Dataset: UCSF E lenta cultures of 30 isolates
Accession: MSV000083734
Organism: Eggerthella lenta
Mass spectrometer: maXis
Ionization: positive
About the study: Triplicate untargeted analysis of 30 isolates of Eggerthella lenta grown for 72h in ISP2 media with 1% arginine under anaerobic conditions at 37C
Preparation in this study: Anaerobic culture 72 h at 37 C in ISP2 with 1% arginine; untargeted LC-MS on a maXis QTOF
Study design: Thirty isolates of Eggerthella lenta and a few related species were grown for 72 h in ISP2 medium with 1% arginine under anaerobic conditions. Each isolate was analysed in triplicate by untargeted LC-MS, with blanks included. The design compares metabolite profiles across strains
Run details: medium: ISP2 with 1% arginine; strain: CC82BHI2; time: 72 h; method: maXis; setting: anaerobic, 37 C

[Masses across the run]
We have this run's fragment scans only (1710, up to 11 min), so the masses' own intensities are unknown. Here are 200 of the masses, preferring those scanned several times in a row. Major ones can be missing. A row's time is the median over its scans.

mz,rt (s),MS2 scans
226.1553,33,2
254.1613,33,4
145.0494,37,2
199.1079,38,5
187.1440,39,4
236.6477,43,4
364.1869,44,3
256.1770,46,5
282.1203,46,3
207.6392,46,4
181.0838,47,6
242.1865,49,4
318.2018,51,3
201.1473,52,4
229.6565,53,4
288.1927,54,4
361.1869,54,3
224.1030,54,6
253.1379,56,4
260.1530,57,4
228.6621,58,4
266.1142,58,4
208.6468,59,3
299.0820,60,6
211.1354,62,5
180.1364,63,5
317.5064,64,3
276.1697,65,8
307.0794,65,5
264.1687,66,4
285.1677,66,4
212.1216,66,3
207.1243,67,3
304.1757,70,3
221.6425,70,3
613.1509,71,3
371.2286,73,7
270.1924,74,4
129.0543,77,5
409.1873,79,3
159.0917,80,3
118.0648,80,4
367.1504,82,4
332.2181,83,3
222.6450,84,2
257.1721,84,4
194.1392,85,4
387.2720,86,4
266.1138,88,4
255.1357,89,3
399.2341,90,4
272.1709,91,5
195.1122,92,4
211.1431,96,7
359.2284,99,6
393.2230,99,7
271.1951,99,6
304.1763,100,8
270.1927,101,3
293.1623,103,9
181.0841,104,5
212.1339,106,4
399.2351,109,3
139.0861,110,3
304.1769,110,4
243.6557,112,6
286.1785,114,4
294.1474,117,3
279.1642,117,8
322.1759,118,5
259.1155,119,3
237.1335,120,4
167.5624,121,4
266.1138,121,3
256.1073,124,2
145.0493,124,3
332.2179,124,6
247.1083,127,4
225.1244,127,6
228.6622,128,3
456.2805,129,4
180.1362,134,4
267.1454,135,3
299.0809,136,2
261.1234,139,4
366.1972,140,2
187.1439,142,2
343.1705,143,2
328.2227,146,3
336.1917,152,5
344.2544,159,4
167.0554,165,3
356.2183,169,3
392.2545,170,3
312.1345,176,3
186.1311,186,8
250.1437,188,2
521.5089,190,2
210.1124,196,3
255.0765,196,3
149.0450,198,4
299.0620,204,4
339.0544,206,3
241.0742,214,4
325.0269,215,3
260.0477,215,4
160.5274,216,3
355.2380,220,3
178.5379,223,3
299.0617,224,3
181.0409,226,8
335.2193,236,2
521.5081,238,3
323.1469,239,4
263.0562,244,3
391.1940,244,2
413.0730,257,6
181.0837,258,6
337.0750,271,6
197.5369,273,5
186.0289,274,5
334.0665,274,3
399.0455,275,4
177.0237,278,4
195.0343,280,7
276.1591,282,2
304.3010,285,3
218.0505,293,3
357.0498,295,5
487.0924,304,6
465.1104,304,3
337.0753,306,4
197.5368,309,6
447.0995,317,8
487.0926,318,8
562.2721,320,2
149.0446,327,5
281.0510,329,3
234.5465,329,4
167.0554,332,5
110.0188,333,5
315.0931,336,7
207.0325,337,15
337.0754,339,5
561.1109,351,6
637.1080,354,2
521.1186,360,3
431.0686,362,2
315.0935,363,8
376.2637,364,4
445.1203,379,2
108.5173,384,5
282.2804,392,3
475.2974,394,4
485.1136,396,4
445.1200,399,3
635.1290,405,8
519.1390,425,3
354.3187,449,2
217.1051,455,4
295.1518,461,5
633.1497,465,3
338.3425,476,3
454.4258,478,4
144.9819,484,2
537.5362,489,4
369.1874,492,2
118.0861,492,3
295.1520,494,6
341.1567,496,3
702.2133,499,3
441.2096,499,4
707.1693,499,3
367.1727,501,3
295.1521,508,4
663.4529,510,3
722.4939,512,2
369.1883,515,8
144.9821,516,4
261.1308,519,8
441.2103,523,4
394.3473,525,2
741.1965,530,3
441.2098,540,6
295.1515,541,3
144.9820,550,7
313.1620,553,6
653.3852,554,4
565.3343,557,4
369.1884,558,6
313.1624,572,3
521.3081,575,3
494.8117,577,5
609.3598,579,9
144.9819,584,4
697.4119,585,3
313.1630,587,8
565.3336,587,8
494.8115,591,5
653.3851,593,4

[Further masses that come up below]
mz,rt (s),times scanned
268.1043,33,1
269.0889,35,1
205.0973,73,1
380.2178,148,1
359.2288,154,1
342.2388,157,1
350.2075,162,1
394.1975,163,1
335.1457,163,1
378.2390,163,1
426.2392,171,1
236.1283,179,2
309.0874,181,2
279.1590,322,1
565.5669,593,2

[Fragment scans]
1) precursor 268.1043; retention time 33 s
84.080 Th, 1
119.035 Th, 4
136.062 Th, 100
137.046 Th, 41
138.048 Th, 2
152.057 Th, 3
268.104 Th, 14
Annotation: Likely Adenosine, Nc1ncnc2c1ncn2C1OC(CO)C(O)C1O (C10H13N5O4, [M+H]+). Class: Purine nucleosides.
Peak assignments: 136.062 C5H6N5+ protonated adenine; 137.046 C5H5N4O+; 268.104 C10H14N5O4+ (precursor)
Possible structures for C10H13N5O4 [M+H]+ (probability): Adenosine, Nc1ncnc2c1ncn2C1OC(CO)C(O)C1O: 0.83; something else: 0.17

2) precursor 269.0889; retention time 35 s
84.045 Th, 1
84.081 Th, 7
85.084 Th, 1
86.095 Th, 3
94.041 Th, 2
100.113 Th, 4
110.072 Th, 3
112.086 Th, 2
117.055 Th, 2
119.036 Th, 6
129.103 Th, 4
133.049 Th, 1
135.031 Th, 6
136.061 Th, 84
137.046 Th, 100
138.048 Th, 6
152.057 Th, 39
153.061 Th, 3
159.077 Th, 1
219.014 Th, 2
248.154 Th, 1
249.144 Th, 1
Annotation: Likely Inosine, O=c1nc[nH]c2c1ncn2C1OC(CO)C(O)C1O (C10H12N4O5, [M+H]+). Class: Purine nucleosides.
Peak assignments: 84.081 C5H10N+; 119.036 C5H3N4+; 135.031 C5H3N4O+; 136.061 C4H10NO4+; 137.046 C5H5N4O+
Possible structures for C10H12N4O5 [M+H]+ (probability): Inosine, O=c1nc[nH]c2c1ncn2C1OC(CO)C(O)C1O: 0.86; something else: 0.14

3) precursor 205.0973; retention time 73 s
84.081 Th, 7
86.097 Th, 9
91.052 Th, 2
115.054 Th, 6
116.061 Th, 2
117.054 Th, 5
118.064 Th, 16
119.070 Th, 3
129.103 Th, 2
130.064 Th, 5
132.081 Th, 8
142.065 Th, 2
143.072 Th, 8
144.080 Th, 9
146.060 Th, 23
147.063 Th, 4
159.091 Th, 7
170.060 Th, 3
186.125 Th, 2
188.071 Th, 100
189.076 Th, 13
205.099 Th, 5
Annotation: Tentative: Tryptophan (C11H12N2O2, [M+H]+), NC(Cc1c[nH]c2ccccc12)C(=O)O, or a close isomer. The isomer O=C(O)CNCc1c[nH]c2ccccc12 fits about as well. Belongs to Indoles and derivatives.
Peak assignments: 115.054 C9H7+ (C2H6N2O2 lost); 118.064 C8H8N+ (C3H5NO2 lost); 132.081 C9H10N+ (C2H3NO2 lost); 142.065 C10H8N+ (CH5NO2 lost); 144.080 C10H10N+ (CH3NO2 lost); 146.060 C9H8NO+ (C2H5NO lost); 170.060 C11H8NO+ (H2O + NH3 lost); 188.071 C11H10NO2+ (NH3 lost); 205.099 C11H13N2O2+ (precursor)

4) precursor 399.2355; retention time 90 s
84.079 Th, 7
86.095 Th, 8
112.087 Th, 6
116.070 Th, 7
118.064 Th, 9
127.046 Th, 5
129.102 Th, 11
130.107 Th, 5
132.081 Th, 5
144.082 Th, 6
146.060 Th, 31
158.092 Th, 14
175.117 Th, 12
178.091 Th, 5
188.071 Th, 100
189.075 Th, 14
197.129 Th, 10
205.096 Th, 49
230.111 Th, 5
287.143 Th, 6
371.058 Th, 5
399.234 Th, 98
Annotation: Tentatively Pyroglutamylisoleucylarginine, CCC(C)C(NC(=O)C1CCC(=O)N1)C(=O)NC(CCCN=C(N)N)C(=O)O or a related isomer (C17H30N6O5, [M+H]+).
Peak assignments: 112.087 C5H10N3+; 116.070 C5H10NO2+; 129.102 C6H13N2O+; 132.081 C9H10N+; 144.082 C10H10N+; 146.060 C9H8NO+; 158.092 C6H12N3O2+; 188.071 C11H10NO2+; 197.129 C10H17N2O2+; 399.234 C17H31N6O5+ (precursor)

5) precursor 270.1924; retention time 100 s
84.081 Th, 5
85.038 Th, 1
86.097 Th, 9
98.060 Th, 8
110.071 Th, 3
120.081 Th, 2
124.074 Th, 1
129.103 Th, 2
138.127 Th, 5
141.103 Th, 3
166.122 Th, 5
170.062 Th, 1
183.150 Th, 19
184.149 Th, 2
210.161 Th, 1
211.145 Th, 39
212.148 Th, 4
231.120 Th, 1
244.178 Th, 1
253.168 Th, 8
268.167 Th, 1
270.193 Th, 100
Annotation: Tentatively cyclo(L-Leu-Arg), CC(C)CC1NC(=O)C(CCCNC(=N)N)NC1=O or a related isomer (C12H23N5O2, [M+H]+).
Peak assignments: 84.081 C5H10N+; 86.097 C5H12N+; 98.060 C5H8NO+; 110.071 C5H8N3+; 120.081 C8H10N+; 129.103 C6H13N2O+; 141.103 C7H13N2O+; 166.122 C10H16NO+; 183.150 C10H19N2O+ (C2H5N3O lost); 211.145 C11H19N2O2+ (CH5N3 lost); 270.193 C12H24N5O2+ (precursor)
Possible structures for C12H23N5O2 [M+H]+ (probability): cyclo(L-Leu-Arg), CC(C)CC1NC(=O)C(CCCNC(=N)N)NC1=O: 0.44; CCC(C)C1NC(=O)C(CCCNC(=N)N)NC1=O (in silico): 0.07; something else: 0.49

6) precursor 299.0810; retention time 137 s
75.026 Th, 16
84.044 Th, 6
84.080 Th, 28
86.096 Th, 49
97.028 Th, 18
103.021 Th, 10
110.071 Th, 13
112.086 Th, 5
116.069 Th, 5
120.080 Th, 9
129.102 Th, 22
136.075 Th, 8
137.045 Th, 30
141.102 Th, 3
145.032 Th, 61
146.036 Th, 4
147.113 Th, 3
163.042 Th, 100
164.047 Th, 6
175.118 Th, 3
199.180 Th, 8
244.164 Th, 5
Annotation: Likely 5'-Methylthioinosine, CSCC1OC(n2cnc3c(=O)[nH]cnc32)C(O)C1O (C11H14N4O4S, [M+H]+).
Peak assignments: 75.026 C3H7S+; 84.044 C4H6NO+; 84.080 C5H10N+; 86.096 C5H12N+; 97.028 C5H5O2+; 103.021 C4H7OS+; 110.071 C5H8N3+; 112.086 C5H10N3+; 136.075 C8H10NO+; 137.045 C5H5N4O+; 145.032 C6H9O2S+; 163.042 C6H11O3S+
Possible structures for C11H14N4O4S [M+H]+ (probability): 5'-Methylthioinosine, CSCC1OC(n2cnc3c(=O)[nH]cnc32)C(O)C1O: 0.75; something else: 0.25

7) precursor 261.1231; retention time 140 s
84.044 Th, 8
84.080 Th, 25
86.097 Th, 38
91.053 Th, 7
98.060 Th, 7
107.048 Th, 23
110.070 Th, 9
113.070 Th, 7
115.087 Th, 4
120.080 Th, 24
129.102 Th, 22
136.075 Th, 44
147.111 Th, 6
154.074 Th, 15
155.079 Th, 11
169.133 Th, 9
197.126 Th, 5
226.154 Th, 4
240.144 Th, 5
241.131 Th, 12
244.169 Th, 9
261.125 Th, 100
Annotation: Tentatively cyclo(tyrosyl-prolyl), O=C1NC(Cc2ccc(O)cc2)C(=O)N2CCCC12 or a related isomer (C14H16N2O3, [M+H]+).
Peak assignments: 84.044 C4H6NO+; 84.080 C5H10N+; 86.097 C5H12N+; 98.060 C5H8NO+; 107.048 C7H7O+; 113.070 C5H9N2O+; 115.087 C5H11N2O+; 129.102 C6H13N2O+; 136.075 C8H10NO+; 154.074 C7H10N2O2+•; 261.125 C14H17N2O3+ (precursor)

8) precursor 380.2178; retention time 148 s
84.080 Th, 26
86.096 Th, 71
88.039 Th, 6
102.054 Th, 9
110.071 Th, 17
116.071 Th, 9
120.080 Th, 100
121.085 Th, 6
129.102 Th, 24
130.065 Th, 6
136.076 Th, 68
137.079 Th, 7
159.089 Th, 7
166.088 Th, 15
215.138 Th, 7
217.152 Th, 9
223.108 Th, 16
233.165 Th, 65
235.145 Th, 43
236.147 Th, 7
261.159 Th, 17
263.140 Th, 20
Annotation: Tentatively Leu-Phe-Thr, CC(C)CC(N)C(=O)NC(Cc1ccccc1)C(=O)NC(C(=O)O)C(C)O or a related isomer (C19H29N3O5, [M+H]+).
Peak assignments: 84.080 C5H10N+; 86.096 C5H12N+; 88.039 C3H6NO2+; 102.054 C4H8NO2+; 110.071 C5H8N3+; 116.071 C5H10NO2+; 120.080 C8H10N+; 129.102 C6H13N2O+; 130.065 C9H8N+; 136.076 C8H10NO+; 223.108 C11H15N2O3+; 233.165 C14H21N2O+; 235.145 C13H19N2O2+; 261.159 C15H21N2O2+; 263.140 C14H19N2O3+
Possible structures for C19H29N3O5 [M+H]+ (probability): Leu-Phe-Thr, CC(C)CC(N)C(=O)NC(Cc1ccccc1)C(=O)NC(C(=O)O)C(C)O: 0.10; something else: 0.90

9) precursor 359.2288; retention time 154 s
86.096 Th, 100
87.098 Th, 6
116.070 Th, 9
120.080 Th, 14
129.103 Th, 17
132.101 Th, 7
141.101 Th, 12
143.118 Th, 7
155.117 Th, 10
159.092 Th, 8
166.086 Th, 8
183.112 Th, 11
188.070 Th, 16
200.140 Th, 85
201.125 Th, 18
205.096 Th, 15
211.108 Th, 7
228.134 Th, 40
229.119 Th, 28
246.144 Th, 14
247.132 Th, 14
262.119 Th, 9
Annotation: Tentatively Leu-Asn-Ile, CCC(C)C(NC(=O)C(CC(N)=O)NC(=O)C(N)CC(C)C)C(=O)O or a related isomer (C16H30N4O5, [M+H]+).
Peak assignments: 86.096 C5H12N+; 116.070 C5H10NO2+; 129.103 C6H13N2O+; 143.118 C7H15N2O+; 159.092 C10H11N2+; 166.086 C9H12NO2+; 183.112 C9H15N2O2+; 200.140 C9H18N3O2+; 201.125 C9H17N2O3+; 211.108 C10H15N2O3+; 228.134 C10H18N3O3+; 229.119 C10H17N2O4+; 246.144 C10H20N3O4+

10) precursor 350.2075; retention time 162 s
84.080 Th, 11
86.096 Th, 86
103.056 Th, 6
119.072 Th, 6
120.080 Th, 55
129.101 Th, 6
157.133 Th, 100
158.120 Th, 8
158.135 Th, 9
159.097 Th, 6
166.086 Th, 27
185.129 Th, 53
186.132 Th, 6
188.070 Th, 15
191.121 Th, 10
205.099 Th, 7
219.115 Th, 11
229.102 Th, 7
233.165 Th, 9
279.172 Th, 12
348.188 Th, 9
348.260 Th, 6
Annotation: Tentatively Ala-Leu-Phe, CC(C)CC(NC(=O)C(C)N)C(=O)NC(Cc1ccccc1)C(=O)O or a related isomer (C18H27N3O4, [M+H]+). Class: Polypeptides.
Peak assignments: 86.096 C5H12N+; 119.072 C5H11O3+; 120.080 C8H10N+; 157.133 C8H17N2O+; 166.086 C9H12NO2+; 185.129 C9H17N2O2+; 188.070 C11H10NO2+; 205.099 C11H13N2O2+; 233.165 C14H21N2O+; 279.172 C15H23N2O3+ (C3H5NO lost)
Possible structures for C18H27N3O4 [M+H]+ (probability): Ala-Leu-Phe, CC(C)CC(NC(=O)C(C)N)C(=O)NC(Cc1ccccc1)C(=O)O: 0.40; Ala-Ile-Phe, CCC(C)C(NC(=O)C(C)N)C(=O)NC(Cc1ccccc1)C(=O)O: 0.04; Ala-Phe-Leu, CC(C)CC(NC(=O)C(Cc1ccccc1)NC(=O)C(C)N)C(=O)O: 0.03; something else: 0.53

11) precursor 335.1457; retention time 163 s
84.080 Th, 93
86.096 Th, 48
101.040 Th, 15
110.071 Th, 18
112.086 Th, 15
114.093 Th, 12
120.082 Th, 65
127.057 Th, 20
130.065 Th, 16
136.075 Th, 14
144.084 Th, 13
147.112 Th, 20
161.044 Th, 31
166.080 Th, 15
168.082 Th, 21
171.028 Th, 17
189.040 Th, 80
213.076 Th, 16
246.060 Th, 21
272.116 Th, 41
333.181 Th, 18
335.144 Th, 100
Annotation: [M+H]+ of C14H26N2O3S2; best candidate, uncertain: Lipoyllysine, NC(CCCCNC(=O)CCCCC1CCSS1)C(=O)O.
Peak assignments: 84.080 C5H10N+; 86.096 C5H12N+; 120.082 C8H10N+; 127.057 C7H11S+; 130.065 C9H8N+; 144.084 C7H14NS+; 166.080 C10H14S+•; 168.082 C12H10N+; 189.040 C8H13OS2+; 213.076 C11H17S2+; 335.144 C14H27N2O3S2+ (precursor)
Possible structures for C14H26N2O3S2 [M+H]+ (probability): Lipoyllysine, NC(CCCCNC(=O)CCCCC1CCSS1)C(=O)O: 0.68; 6-amino-2-[5-(dithiolan-3-yl)pentanoylamino]hexanoic acid, NCCCCC(NC(=O)CCCCC1CCSS1)C(=O)O: 0.04; something else: 0.28

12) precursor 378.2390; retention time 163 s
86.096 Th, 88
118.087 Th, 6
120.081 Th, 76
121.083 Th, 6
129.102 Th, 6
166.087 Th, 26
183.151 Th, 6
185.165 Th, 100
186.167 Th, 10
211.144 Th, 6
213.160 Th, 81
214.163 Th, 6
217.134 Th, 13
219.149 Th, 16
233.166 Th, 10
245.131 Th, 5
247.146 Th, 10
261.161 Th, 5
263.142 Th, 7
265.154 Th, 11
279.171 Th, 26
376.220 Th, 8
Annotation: Tentatively Val-Leu-Phe, CC(C)CC(NC(=O)C(N)C(C)C)C(=O)NC(Cc1ccccc1)C(=O)O or a related isomer (C20H31N3O4, [M+H]+).
Peak assignments: 86.096 C5H12N+; 118.087 C5H12NO2+; 120.081 C8H10N+; 129.102 C6H13N2O+; 166.087 C9H12NO2+; 183.151 C10H19N2O+; 185.165 C10H21N2O+; 211.144 C11H19N2O2+; 213.160 C11H21N2O2+; 217.134 C13H17N2O+; 219.149 C13H19N2O+; 233.166 C14H21N2O+; 247.146 C14H19N2O2+; 261.161 C15H21N2O2+; 265.154 C14H21N2O3+; 279.171 C15H23N2O3+ (C5H9NO lost)

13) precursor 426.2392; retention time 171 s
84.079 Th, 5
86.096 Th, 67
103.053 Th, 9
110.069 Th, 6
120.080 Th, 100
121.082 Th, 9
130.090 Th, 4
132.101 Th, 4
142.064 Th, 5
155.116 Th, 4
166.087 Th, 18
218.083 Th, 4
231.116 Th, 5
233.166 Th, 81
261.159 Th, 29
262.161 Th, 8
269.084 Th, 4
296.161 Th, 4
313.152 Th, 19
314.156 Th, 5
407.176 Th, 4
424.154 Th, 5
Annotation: Tentatively Leu-Phe-Phe, CC(C)CC(N)C(=O)NC(Cc1ccccc1)C(=O)NC(Cc1ccccc1)C(=O)O or a related isomer (C24H31N3O4, [M+H]+). Class: Polypeptides.
Peak assignments: 86.096 C5H12N+; 120.080 C8H10N+; 166.087 C9H12NO2+; 218.083 C12H12NO3+; 231.116 C18H15+; 233.166 C14H21N2O+; 261.159 C15H21N2O2+; 296.161 C14H22N3O4+
Possible structures for C24H31N3O4 [M+H]+ (probability): Leu-Phe-Phe, CC(C)CC(N)C(=O)NC(Cc1ccccc1)C(=O)NC(Cc1ccccc1)C(=O)O: 0.16; Phe-Leu-Phe, CC(C)CC(NC(=O)C(N)Cc1ccccc1)C(=O)NC(Cc1ccccc1)C(=O)O: 0.06; Ile-Phe-Phe, CCC(C)C(N)C(=O)NC(Cc1ccccc1)C(=O)NC(Cc1ccccc1)C(=O)O: 0.03; something else: 0.75

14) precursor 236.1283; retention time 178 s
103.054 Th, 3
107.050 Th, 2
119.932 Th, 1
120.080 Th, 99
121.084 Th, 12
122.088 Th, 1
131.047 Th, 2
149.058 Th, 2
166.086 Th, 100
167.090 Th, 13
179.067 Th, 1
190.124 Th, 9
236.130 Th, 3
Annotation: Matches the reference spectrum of Phe-C4:0. Formula C13H17NO3, ion [M+H]+, structure CCCC(=O)NC(Cc1ccccc1)C(=O)O. A positional isomer or stereoisomer could give the same spectrum.
Peak assignments: 103.054 C8H7+; 107.050 C7H7O+; 120.080 C8H10N+ phenylalanine immonium; 166.086 C9H12NO2+ (C4H6O lost); 190.124 C12H16NO+ (CH2O2 lost); 236.130 C13H18NO3+ (precursor)

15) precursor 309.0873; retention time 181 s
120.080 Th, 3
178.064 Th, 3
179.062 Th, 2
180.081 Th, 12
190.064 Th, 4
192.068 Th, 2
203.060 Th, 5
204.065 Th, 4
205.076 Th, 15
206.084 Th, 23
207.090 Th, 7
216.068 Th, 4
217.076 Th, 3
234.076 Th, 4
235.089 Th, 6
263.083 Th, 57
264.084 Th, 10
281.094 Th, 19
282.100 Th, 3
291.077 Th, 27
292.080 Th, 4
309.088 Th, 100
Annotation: [M+H]+ of C17H12N2O4; best candidate, uncertain: Flazin, O=C(O)c1cc2c([nH]c3ccccc32)c(-c2ccc(CO)o2)n1.
Peak assignments: 180.081 C13H10N+; 204.065 C11H10NO3+; 205.076 C14H9N2+; 206.084 C14H10N2+•; 217.076 C15H9N2+ (C2H4O4 lost); 263.083 C16H11N2O2+ (CH2O2 lost); 281.094 C16H13N2O3+ (CO lost); 291.077 C17H11N2O3+ (H2O lost); 309.088 C17H13N2O4+ (precursor)
Possible structures for C17H12N2O4 [M+H]+ (probability): Flazin, O=C(O)c1cc2c([nH]c3ccccc32)c(-c2ccc(CO)o2)n1: 0.51; O=C1c2ncccc2-c2[nH]c(=O)c3cc(CO)c(CO)cc3c21: 0.03; something else: 0.46

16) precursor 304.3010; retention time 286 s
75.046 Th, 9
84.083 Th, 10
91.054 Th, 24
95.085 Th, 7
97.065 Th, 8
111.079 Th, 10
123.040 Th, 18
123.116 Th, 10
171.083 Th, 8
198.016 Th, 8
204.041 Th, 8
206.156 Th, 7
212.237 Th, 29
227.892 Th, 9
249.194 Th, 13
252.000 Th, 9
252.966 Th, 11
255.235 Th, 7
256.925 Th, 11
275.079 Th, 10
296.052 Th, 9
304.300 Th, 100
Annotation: Tentatively Benzododecinium, CCCCCCCCCCCC[N+](C)(C)Cc1ccccc1 or a related isomer (C21H38N, [M]+).

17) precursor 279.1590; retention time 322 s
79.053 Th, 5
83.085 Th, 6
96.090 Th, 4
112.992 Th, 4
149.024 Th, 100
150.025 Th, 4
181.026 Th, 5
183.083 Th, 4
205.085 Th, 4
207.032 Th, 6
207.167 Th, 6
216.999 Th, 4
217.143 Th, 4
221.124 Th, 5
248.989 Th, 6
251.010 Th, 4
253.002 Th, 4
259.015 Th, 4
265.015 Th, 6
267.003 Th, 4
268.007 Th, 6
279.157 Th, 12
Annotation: Tentatively Dibutyl phthalate, CCCCOC(=O)c1ccccc1C(=O)OCCCC or a related isomer (C16H22O4, [M+H]+). Class: Benzene and substituted derivatives.
Peak assignments: 83.085 C6H11+; 149.024 C8H5O3+; 205.085 C12H13O3+ (C4H10O lost); 279.157 C16H23O4+ (precursor)
Possible structures for C16H22O4 [M+H]+ (probability): Dibutyl phthalate, CCCCOC(=O)c1ccccc1C(=O)OCCCC: 0.25; Butyl isobutyl phthalate, CCCCOC(=O)c1ccccc1C(=O)OCC(C)C: 0.08; something else: 0.67

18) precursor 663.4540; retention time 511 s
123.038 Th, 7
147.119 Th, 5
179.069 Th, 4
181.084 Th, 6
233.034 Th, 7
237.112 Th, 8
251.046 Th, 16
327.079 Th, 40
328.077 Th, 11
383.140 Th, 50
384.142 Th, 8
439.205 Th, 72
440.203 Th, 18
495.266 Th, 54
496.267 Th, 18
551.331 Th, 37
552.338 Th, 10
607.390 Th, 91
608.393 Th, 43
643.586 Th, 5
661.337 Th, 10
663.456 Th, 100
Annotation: Formula C42H63O4P, ion [M+H]+. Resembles Tris(2,4-di-tert-butylphenyl)phosphate (CC(C)(C)c1ccc(OP(=O)(Oc2ccc(C(C)(C)C)cc2C(C)(C)C)Oc2ccc(C(C)(C)C)cc2C(C)(C)C)c(C(C)(C)C)c1) but not peak for peak; possibly an isomer. Class: Organic acids and derivatives / Organic phosphoric acids and derivatives.
Peak assignments: 327.079 C18H16O4P+; 383.140 C22H24O4P+; 439.205 C26H32O4P+; 495.266 C30H40O4P+; 551.331 C34H48O4P+; 552.338 C34H49O4P+•; 607.390 C38H56O4P+ (C4H8 lost); 663.456 C42H64O4P+ (precursor)

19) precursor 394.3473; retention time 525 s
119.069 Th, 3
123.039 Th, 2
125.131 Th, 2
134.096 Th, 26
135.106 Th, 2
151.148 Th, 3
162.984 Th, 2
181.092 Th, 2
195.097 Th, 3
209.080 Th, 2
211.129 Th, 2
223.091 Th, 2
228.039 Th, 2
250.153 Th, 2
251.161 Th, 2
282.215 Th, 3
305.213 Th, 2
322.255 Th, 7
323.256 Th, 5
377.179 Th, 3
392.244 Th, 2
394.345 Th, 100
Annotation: Likely DODPA, CC(C)(C)CC(C)(C)c1ccc(Nc2ccc(C(C)(C)CC(C)(C)C)cc2)cc1 (C28H43N, [M+H]+). Class: Benzene and substituted derivatives.
Peak assignments: 134.096 C9H12N+; 151.148 C11H19+; 322.255 C23H32N+ (C5H12 lost); 394.345 C28H44N+ (precursor)
Possible structures for C28H43N [M+H]+ (probability): DODPA, CC(C)(C)CC(C)(C)c1ccc(Nc2ccc(C(C)(C)CC(C)(C)C)cc2)cc1: 0.79; something else: 0.21

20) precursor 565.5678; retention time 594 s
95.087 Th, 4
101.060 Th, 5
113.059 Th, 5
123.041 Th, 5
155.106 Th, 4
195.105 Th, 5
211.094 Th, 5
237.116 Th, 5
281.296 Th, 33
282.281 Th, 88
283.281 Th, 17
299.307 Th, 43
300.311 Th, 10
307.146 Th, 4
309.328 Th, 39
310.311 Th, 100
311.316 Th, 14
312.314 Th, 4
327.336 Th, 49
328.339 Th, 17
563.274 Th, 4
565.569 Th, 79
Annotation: [M+H]+ of C36H72N2O2; probably N-[2-(hexadecanoylamino)ethyl]octadecanamide, CCCCCCCCCCCCCCCCCC(=O)NCCNC(=O)CCCCCCCCCCCCCCC or a near isomer.
Peak assignments: 101.060 C5H9O2+; 113.059 C6H9O2+; 281.296 C18H37N2+; 282.281 C18H36NO+; 299.307 C18H39N2O+; 309.328 C20H41N2+; 310.311 C20H40NO+; 327.336 C20H43N2O+; 565.569 C36H73N2O2+ (precursor)

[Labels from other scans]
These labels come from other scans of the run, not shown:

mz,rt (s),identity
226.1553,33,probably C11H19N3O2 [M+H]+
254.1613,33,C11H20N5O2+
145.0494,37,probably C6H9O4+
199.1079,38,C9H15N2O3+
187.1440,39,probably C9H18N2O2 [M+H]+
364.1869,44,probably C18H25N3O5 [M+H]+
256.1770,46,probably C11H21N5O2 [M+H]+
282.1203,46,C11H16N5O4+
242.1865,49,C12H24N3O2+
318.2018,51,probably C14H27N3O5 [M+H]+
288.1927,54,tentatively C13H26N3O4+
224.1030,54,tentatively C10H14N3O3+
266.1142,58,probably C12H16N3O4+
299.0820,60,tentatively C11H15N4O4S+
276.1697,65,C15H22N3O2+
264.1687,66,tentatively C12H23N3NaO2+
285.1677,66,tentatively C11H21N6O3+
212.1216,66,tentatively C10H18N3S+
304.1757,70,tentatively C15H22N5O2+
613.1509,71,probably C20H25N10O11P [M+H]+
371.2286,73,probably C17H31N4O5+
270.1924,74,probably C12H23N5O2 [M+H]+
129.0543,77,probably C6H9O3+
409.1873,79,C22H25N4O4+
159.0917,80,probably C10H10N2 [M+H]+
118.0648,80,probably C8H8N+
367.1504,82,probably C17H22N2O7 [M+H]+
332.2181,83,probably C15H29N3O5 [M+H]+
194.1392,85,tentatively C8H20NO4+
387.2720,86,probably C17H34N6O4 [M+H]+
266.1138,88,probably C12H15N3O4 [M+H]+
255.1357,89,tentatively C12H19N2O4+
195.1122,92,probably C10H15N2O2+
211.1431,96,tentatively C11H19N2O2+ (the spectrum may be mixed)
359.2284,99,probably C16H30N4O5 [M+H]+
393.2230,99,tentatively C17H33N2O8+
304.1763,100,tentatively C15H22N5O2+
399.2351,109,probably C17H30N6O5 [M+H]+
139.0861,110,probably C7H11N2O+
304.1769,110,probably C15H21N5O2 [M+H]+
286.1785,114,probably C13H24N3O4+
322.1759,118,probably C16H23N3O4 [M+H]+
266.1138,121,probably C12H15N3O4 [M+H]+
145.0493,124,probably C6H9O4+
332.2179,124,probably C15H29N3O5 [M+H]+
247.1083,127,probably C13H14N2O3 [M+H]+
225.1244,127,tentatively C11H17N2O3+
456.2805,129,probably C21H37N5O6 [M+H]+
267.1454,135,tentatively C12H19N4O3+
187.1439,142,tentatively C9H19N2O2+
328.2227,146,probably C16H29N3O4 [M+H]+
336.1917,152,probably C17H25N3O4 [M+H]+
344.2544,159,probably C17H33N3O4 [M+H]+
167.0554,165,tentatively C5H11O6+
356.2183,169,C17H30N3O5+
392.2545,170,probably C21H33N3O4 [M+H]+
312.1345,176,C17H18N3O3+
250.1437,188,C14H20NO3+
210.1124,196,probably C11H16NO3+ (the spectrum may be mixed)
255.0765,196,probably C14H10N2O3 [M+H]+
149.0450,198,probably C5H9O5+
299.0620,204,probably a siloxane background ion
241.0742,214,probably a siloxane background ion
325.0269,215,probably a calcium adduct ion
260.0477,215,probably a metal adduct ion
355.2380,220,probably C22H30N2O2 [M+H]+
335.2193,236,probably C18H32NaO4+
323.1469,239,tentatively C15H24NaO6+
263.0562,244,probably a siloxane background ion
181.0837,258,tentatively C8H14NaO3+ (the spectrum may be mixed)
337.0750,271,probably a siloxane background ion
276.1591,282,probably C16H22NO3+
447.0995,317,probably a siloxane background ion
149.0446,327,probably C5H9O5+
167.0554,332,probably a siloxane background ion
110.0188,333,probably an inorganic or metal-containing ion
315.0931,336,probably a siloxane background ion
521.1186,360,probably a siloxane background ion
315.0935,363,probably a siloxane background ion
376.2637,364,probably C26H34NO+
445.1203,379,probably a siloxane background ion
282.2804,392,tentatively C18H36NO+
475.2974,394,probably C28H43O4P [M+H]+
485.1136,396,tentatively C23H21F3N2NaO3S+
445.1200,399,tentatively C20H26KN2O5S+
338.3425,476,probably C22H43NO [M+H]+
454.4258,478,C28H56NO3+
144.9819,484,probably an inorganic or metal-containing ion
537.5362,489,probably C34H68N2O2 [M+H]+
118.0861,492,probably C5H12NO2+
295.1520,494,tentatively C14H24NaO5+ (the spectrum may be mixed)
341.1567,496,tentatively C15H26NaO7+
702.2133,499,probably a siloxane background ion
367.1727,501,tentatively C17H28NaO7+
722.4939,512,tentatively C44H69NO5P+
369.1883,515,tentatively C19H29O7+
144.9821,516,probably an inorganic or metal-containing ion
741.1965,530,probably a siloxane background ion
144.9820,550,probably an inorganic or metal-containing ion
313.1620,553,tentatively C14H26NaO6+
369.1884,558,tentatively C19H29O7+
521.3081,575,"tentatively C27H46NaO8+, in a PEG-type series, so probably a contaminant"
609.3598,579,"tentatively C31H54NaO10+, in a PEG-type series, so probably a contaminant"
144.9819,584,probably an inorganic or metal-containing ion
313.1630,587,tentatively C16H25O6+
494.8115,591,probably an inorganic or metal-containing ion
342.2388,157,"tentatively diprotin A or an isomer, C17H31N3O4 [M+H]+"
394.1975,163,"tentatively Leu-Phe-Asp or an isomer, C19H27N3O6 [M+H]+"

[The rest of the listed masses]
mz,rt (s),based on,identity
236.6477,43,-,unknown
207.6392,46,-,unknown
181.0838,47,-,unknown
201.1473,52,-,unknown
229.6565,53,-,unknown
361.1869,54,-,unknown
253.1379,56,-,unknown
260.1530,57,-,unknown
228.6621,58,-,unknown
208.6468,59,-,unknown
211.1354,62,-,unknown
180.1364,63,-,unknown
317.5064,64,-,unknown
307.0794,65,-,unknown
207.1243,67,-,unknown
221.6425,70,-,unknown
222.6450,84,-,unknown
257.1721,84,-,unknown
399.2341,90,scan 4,"tentatively Pyroglutamylisoleucylarginine or an isomer, C17H30N6O5 [M+H]+"
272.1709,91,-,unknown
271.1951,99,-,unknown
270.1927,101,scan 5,"tentatively cyclo(L-Leu-Arg) or an isomer, C12H23N5O2 [M+H]+"
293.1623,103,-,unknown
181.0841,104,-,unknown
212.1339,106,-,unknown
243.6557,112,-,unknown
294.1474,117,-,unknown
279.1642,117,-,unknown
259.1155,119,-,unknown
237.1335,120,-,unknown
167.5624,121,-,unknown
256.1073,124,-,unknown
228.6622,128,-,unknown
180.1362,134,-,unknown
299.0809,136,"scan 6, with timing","likely 5'-Methylthioinosine, C11H14N4O4S [M+H]+, though it may just be [M+K]+ of the molecule that gives 261.1234 (tentatively cyclo(tyrosyl-prolyl) or an isomer)"
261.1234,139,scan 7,"tentatively cyclo(tyrosyl-prolyl) or an isomer, C14H16N2O3 [M+H]+"
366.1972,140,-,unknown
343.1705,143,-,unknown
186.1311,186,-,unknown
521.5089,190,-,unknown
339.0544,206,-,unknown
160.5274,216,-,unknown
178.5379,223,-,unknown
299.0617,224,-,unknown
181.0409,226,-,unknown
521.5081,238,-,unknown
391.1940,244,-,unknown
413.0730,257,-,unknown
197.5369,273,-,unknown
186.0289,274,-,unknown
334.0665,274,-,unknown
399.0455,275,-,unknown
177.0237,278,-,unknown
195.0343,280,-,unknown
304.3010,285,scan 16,"tentatively Benzododecinium or an isomer, C21H38N [M]+, usually a lab contaminant"
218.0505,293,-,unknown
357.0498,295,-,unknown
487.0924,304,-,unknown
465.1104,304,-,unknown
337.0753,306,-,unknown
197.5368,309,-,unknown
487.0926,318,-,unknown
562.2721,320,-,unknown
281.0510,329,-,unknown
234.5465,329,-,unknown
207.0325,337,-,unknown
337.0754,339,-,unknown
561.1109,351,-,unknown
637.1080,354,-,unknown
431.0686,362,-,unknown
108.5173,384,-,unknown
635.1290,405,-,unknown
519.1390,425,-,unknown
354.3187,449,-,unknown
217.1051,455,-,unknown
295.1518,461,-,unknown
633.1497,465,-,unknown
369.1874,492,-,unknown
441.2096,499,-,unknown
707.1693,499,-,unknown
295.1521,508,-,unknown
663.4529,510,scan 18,"tentatively Tris(2,4-di-tert-butylphenyl)phosphate or an isomer, C42H63O4P [M+H]+, usually a lab contaminant"
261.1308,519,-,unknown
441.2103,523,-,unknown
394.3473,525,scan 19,"likely DODPA, C28H43N [M+H]+, usually a lab contaminant"
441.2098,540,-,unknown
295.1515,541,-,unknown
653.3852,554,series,"probably an ethoxylated polymer, in a series with steps of C2H4O"
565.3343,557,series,"probably an ethoxylated polymer, in a series with steps of C2H4O"
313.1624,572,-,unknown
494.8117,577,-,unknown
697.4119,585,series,"probably an ethoxylated polymer, in a series with steps of C2H4O"
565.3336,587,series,"probably an ethoxylated polymer, in a series with steps of C2H4O"
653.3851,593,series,"probably an ethoxylated polymer, in a series with steps of C2H4O"
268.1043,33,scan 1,"likely Adenosine, C10H13N5O4 [M+H]+"
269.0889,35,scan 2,"likely Inosine, C10H12N4O5 [M+H]+"
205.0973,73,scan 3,"tentatively Tryptophan or an isomer, C11H12N2O2 [M+H]+"
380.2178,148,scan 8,"tentatively Leu-Phe-Thr or an isomer, C19H29N3O5 [M+H]+"
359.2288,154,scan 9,"tentatively Leu-Asn-Ile or an isomer, C16H30N4O5 [M+H]+"
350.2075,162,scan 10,"tentatively Ala-Leu-Phe or an isomer, C18H27N3O4 [M+H]+"
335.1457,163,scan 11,"tentatively Lipoyllysine, C14H26N2O3S2 [M+H]+"
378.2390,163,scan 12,"tentatively Val-Leu-Phe or an isomer, C20H31N3O4 [M+H]+"
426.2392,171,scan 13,"tentatively Leu-Phe-Phe or an isomer, C24H31N3O4 [M+H]+"
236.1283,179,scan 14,"putatively Phe-C4:0, C13H17NO3 [M+H]+"
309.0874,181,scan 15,"tentatively Flazin, C17H12N2O4 [M+H]+"
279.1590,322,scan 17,"tentatively Dibutyl phthalate or an isomer, C16H22O4 [M+H]+, usually a lab contaminant"
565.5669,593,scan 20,"likely N-[2-(hexadecanoylamino)ethyl]octadecanamide or an isomer, C36H72N2O2 [M+H]+, usually a lab contaminant"

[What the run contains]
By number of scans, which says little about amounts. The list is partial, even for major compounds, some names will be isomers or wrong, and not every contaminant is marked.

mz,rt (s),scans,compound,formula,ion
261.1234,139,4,tentatively cyclo(tyrosyl-prolyl) or an isomer,C14H16N2O3,[M+H]+
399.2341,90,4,tentatively Pyroglutamylisoleucylarginine or an isomer,C17H30N6O5,[M+H]+
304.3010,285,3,"tentatively Benzododecinium or an isomer, usually a lab contaminant",C21H38N,[M]+
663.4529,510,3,"tentatively Tris(2,4-di-tert-butylphenyl)phosphate or an isomer, usually a lab contaminant",C42H63O4P,[M+H]+
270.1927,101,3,tentatively cyclo(L-Leu-Arg) or an isomer,C12H23N5O2,[M+H]+
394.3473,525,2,"likely DODPA, usually a lab contaminant",C28H43N,[M+H]+
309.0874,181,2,tentatively Flazin,C17H12N2O4,[M+H]+
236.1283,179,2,putatively Phe-C4:0,C13H17NO3,[M+H]+
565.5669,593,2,"likely N-[2-(hexadecanoylamino)ethyl]octadecanamide or an isomer, usually a lab contaminant",C36H72N2O2,[M+H]+
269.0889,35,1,likely Inosine,C10H12N4O5,[M+H]+
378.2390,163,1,tentatively Val-Leu-Phe or an isomer,C20H31N3O4,[M+H]+
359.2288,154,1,tentatively Leu-Asn-Ile or an isomer,C16H30N4O5,[M+H]+
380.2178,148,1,tentatively Leu-Phe-Thr or an isomer,C19H29N3O5,[M+H]+
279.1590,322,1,"tentatively Dibutyl phthalate or an isomer, usually a lab contaminant",C16H22O4,[M+H]+
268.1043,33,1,likely Adenosine,C10H13N5O4,[M+H]+
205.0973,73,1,tentatively Tryptophan or an isomer,C11H12N2O2,[M+H]+
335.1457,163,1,tentatively Lipoyllysine,C14H26N2O3S2,[M+H]+
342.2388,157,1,tentatively diprotin A or an isomer,C17H31N3O4,[M+H]+
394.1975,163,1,tentatively Leu-Phe-Asp or an isomer,C19H27N3O6,[M+H]+
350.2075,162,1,tentatively Ala-Leu-Phe or an isomer,C18H27N3O4,[M+H]+
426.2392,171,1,tentatively Leu-Phe-Phe or an isomer,C24H31N3O4,[M+H]+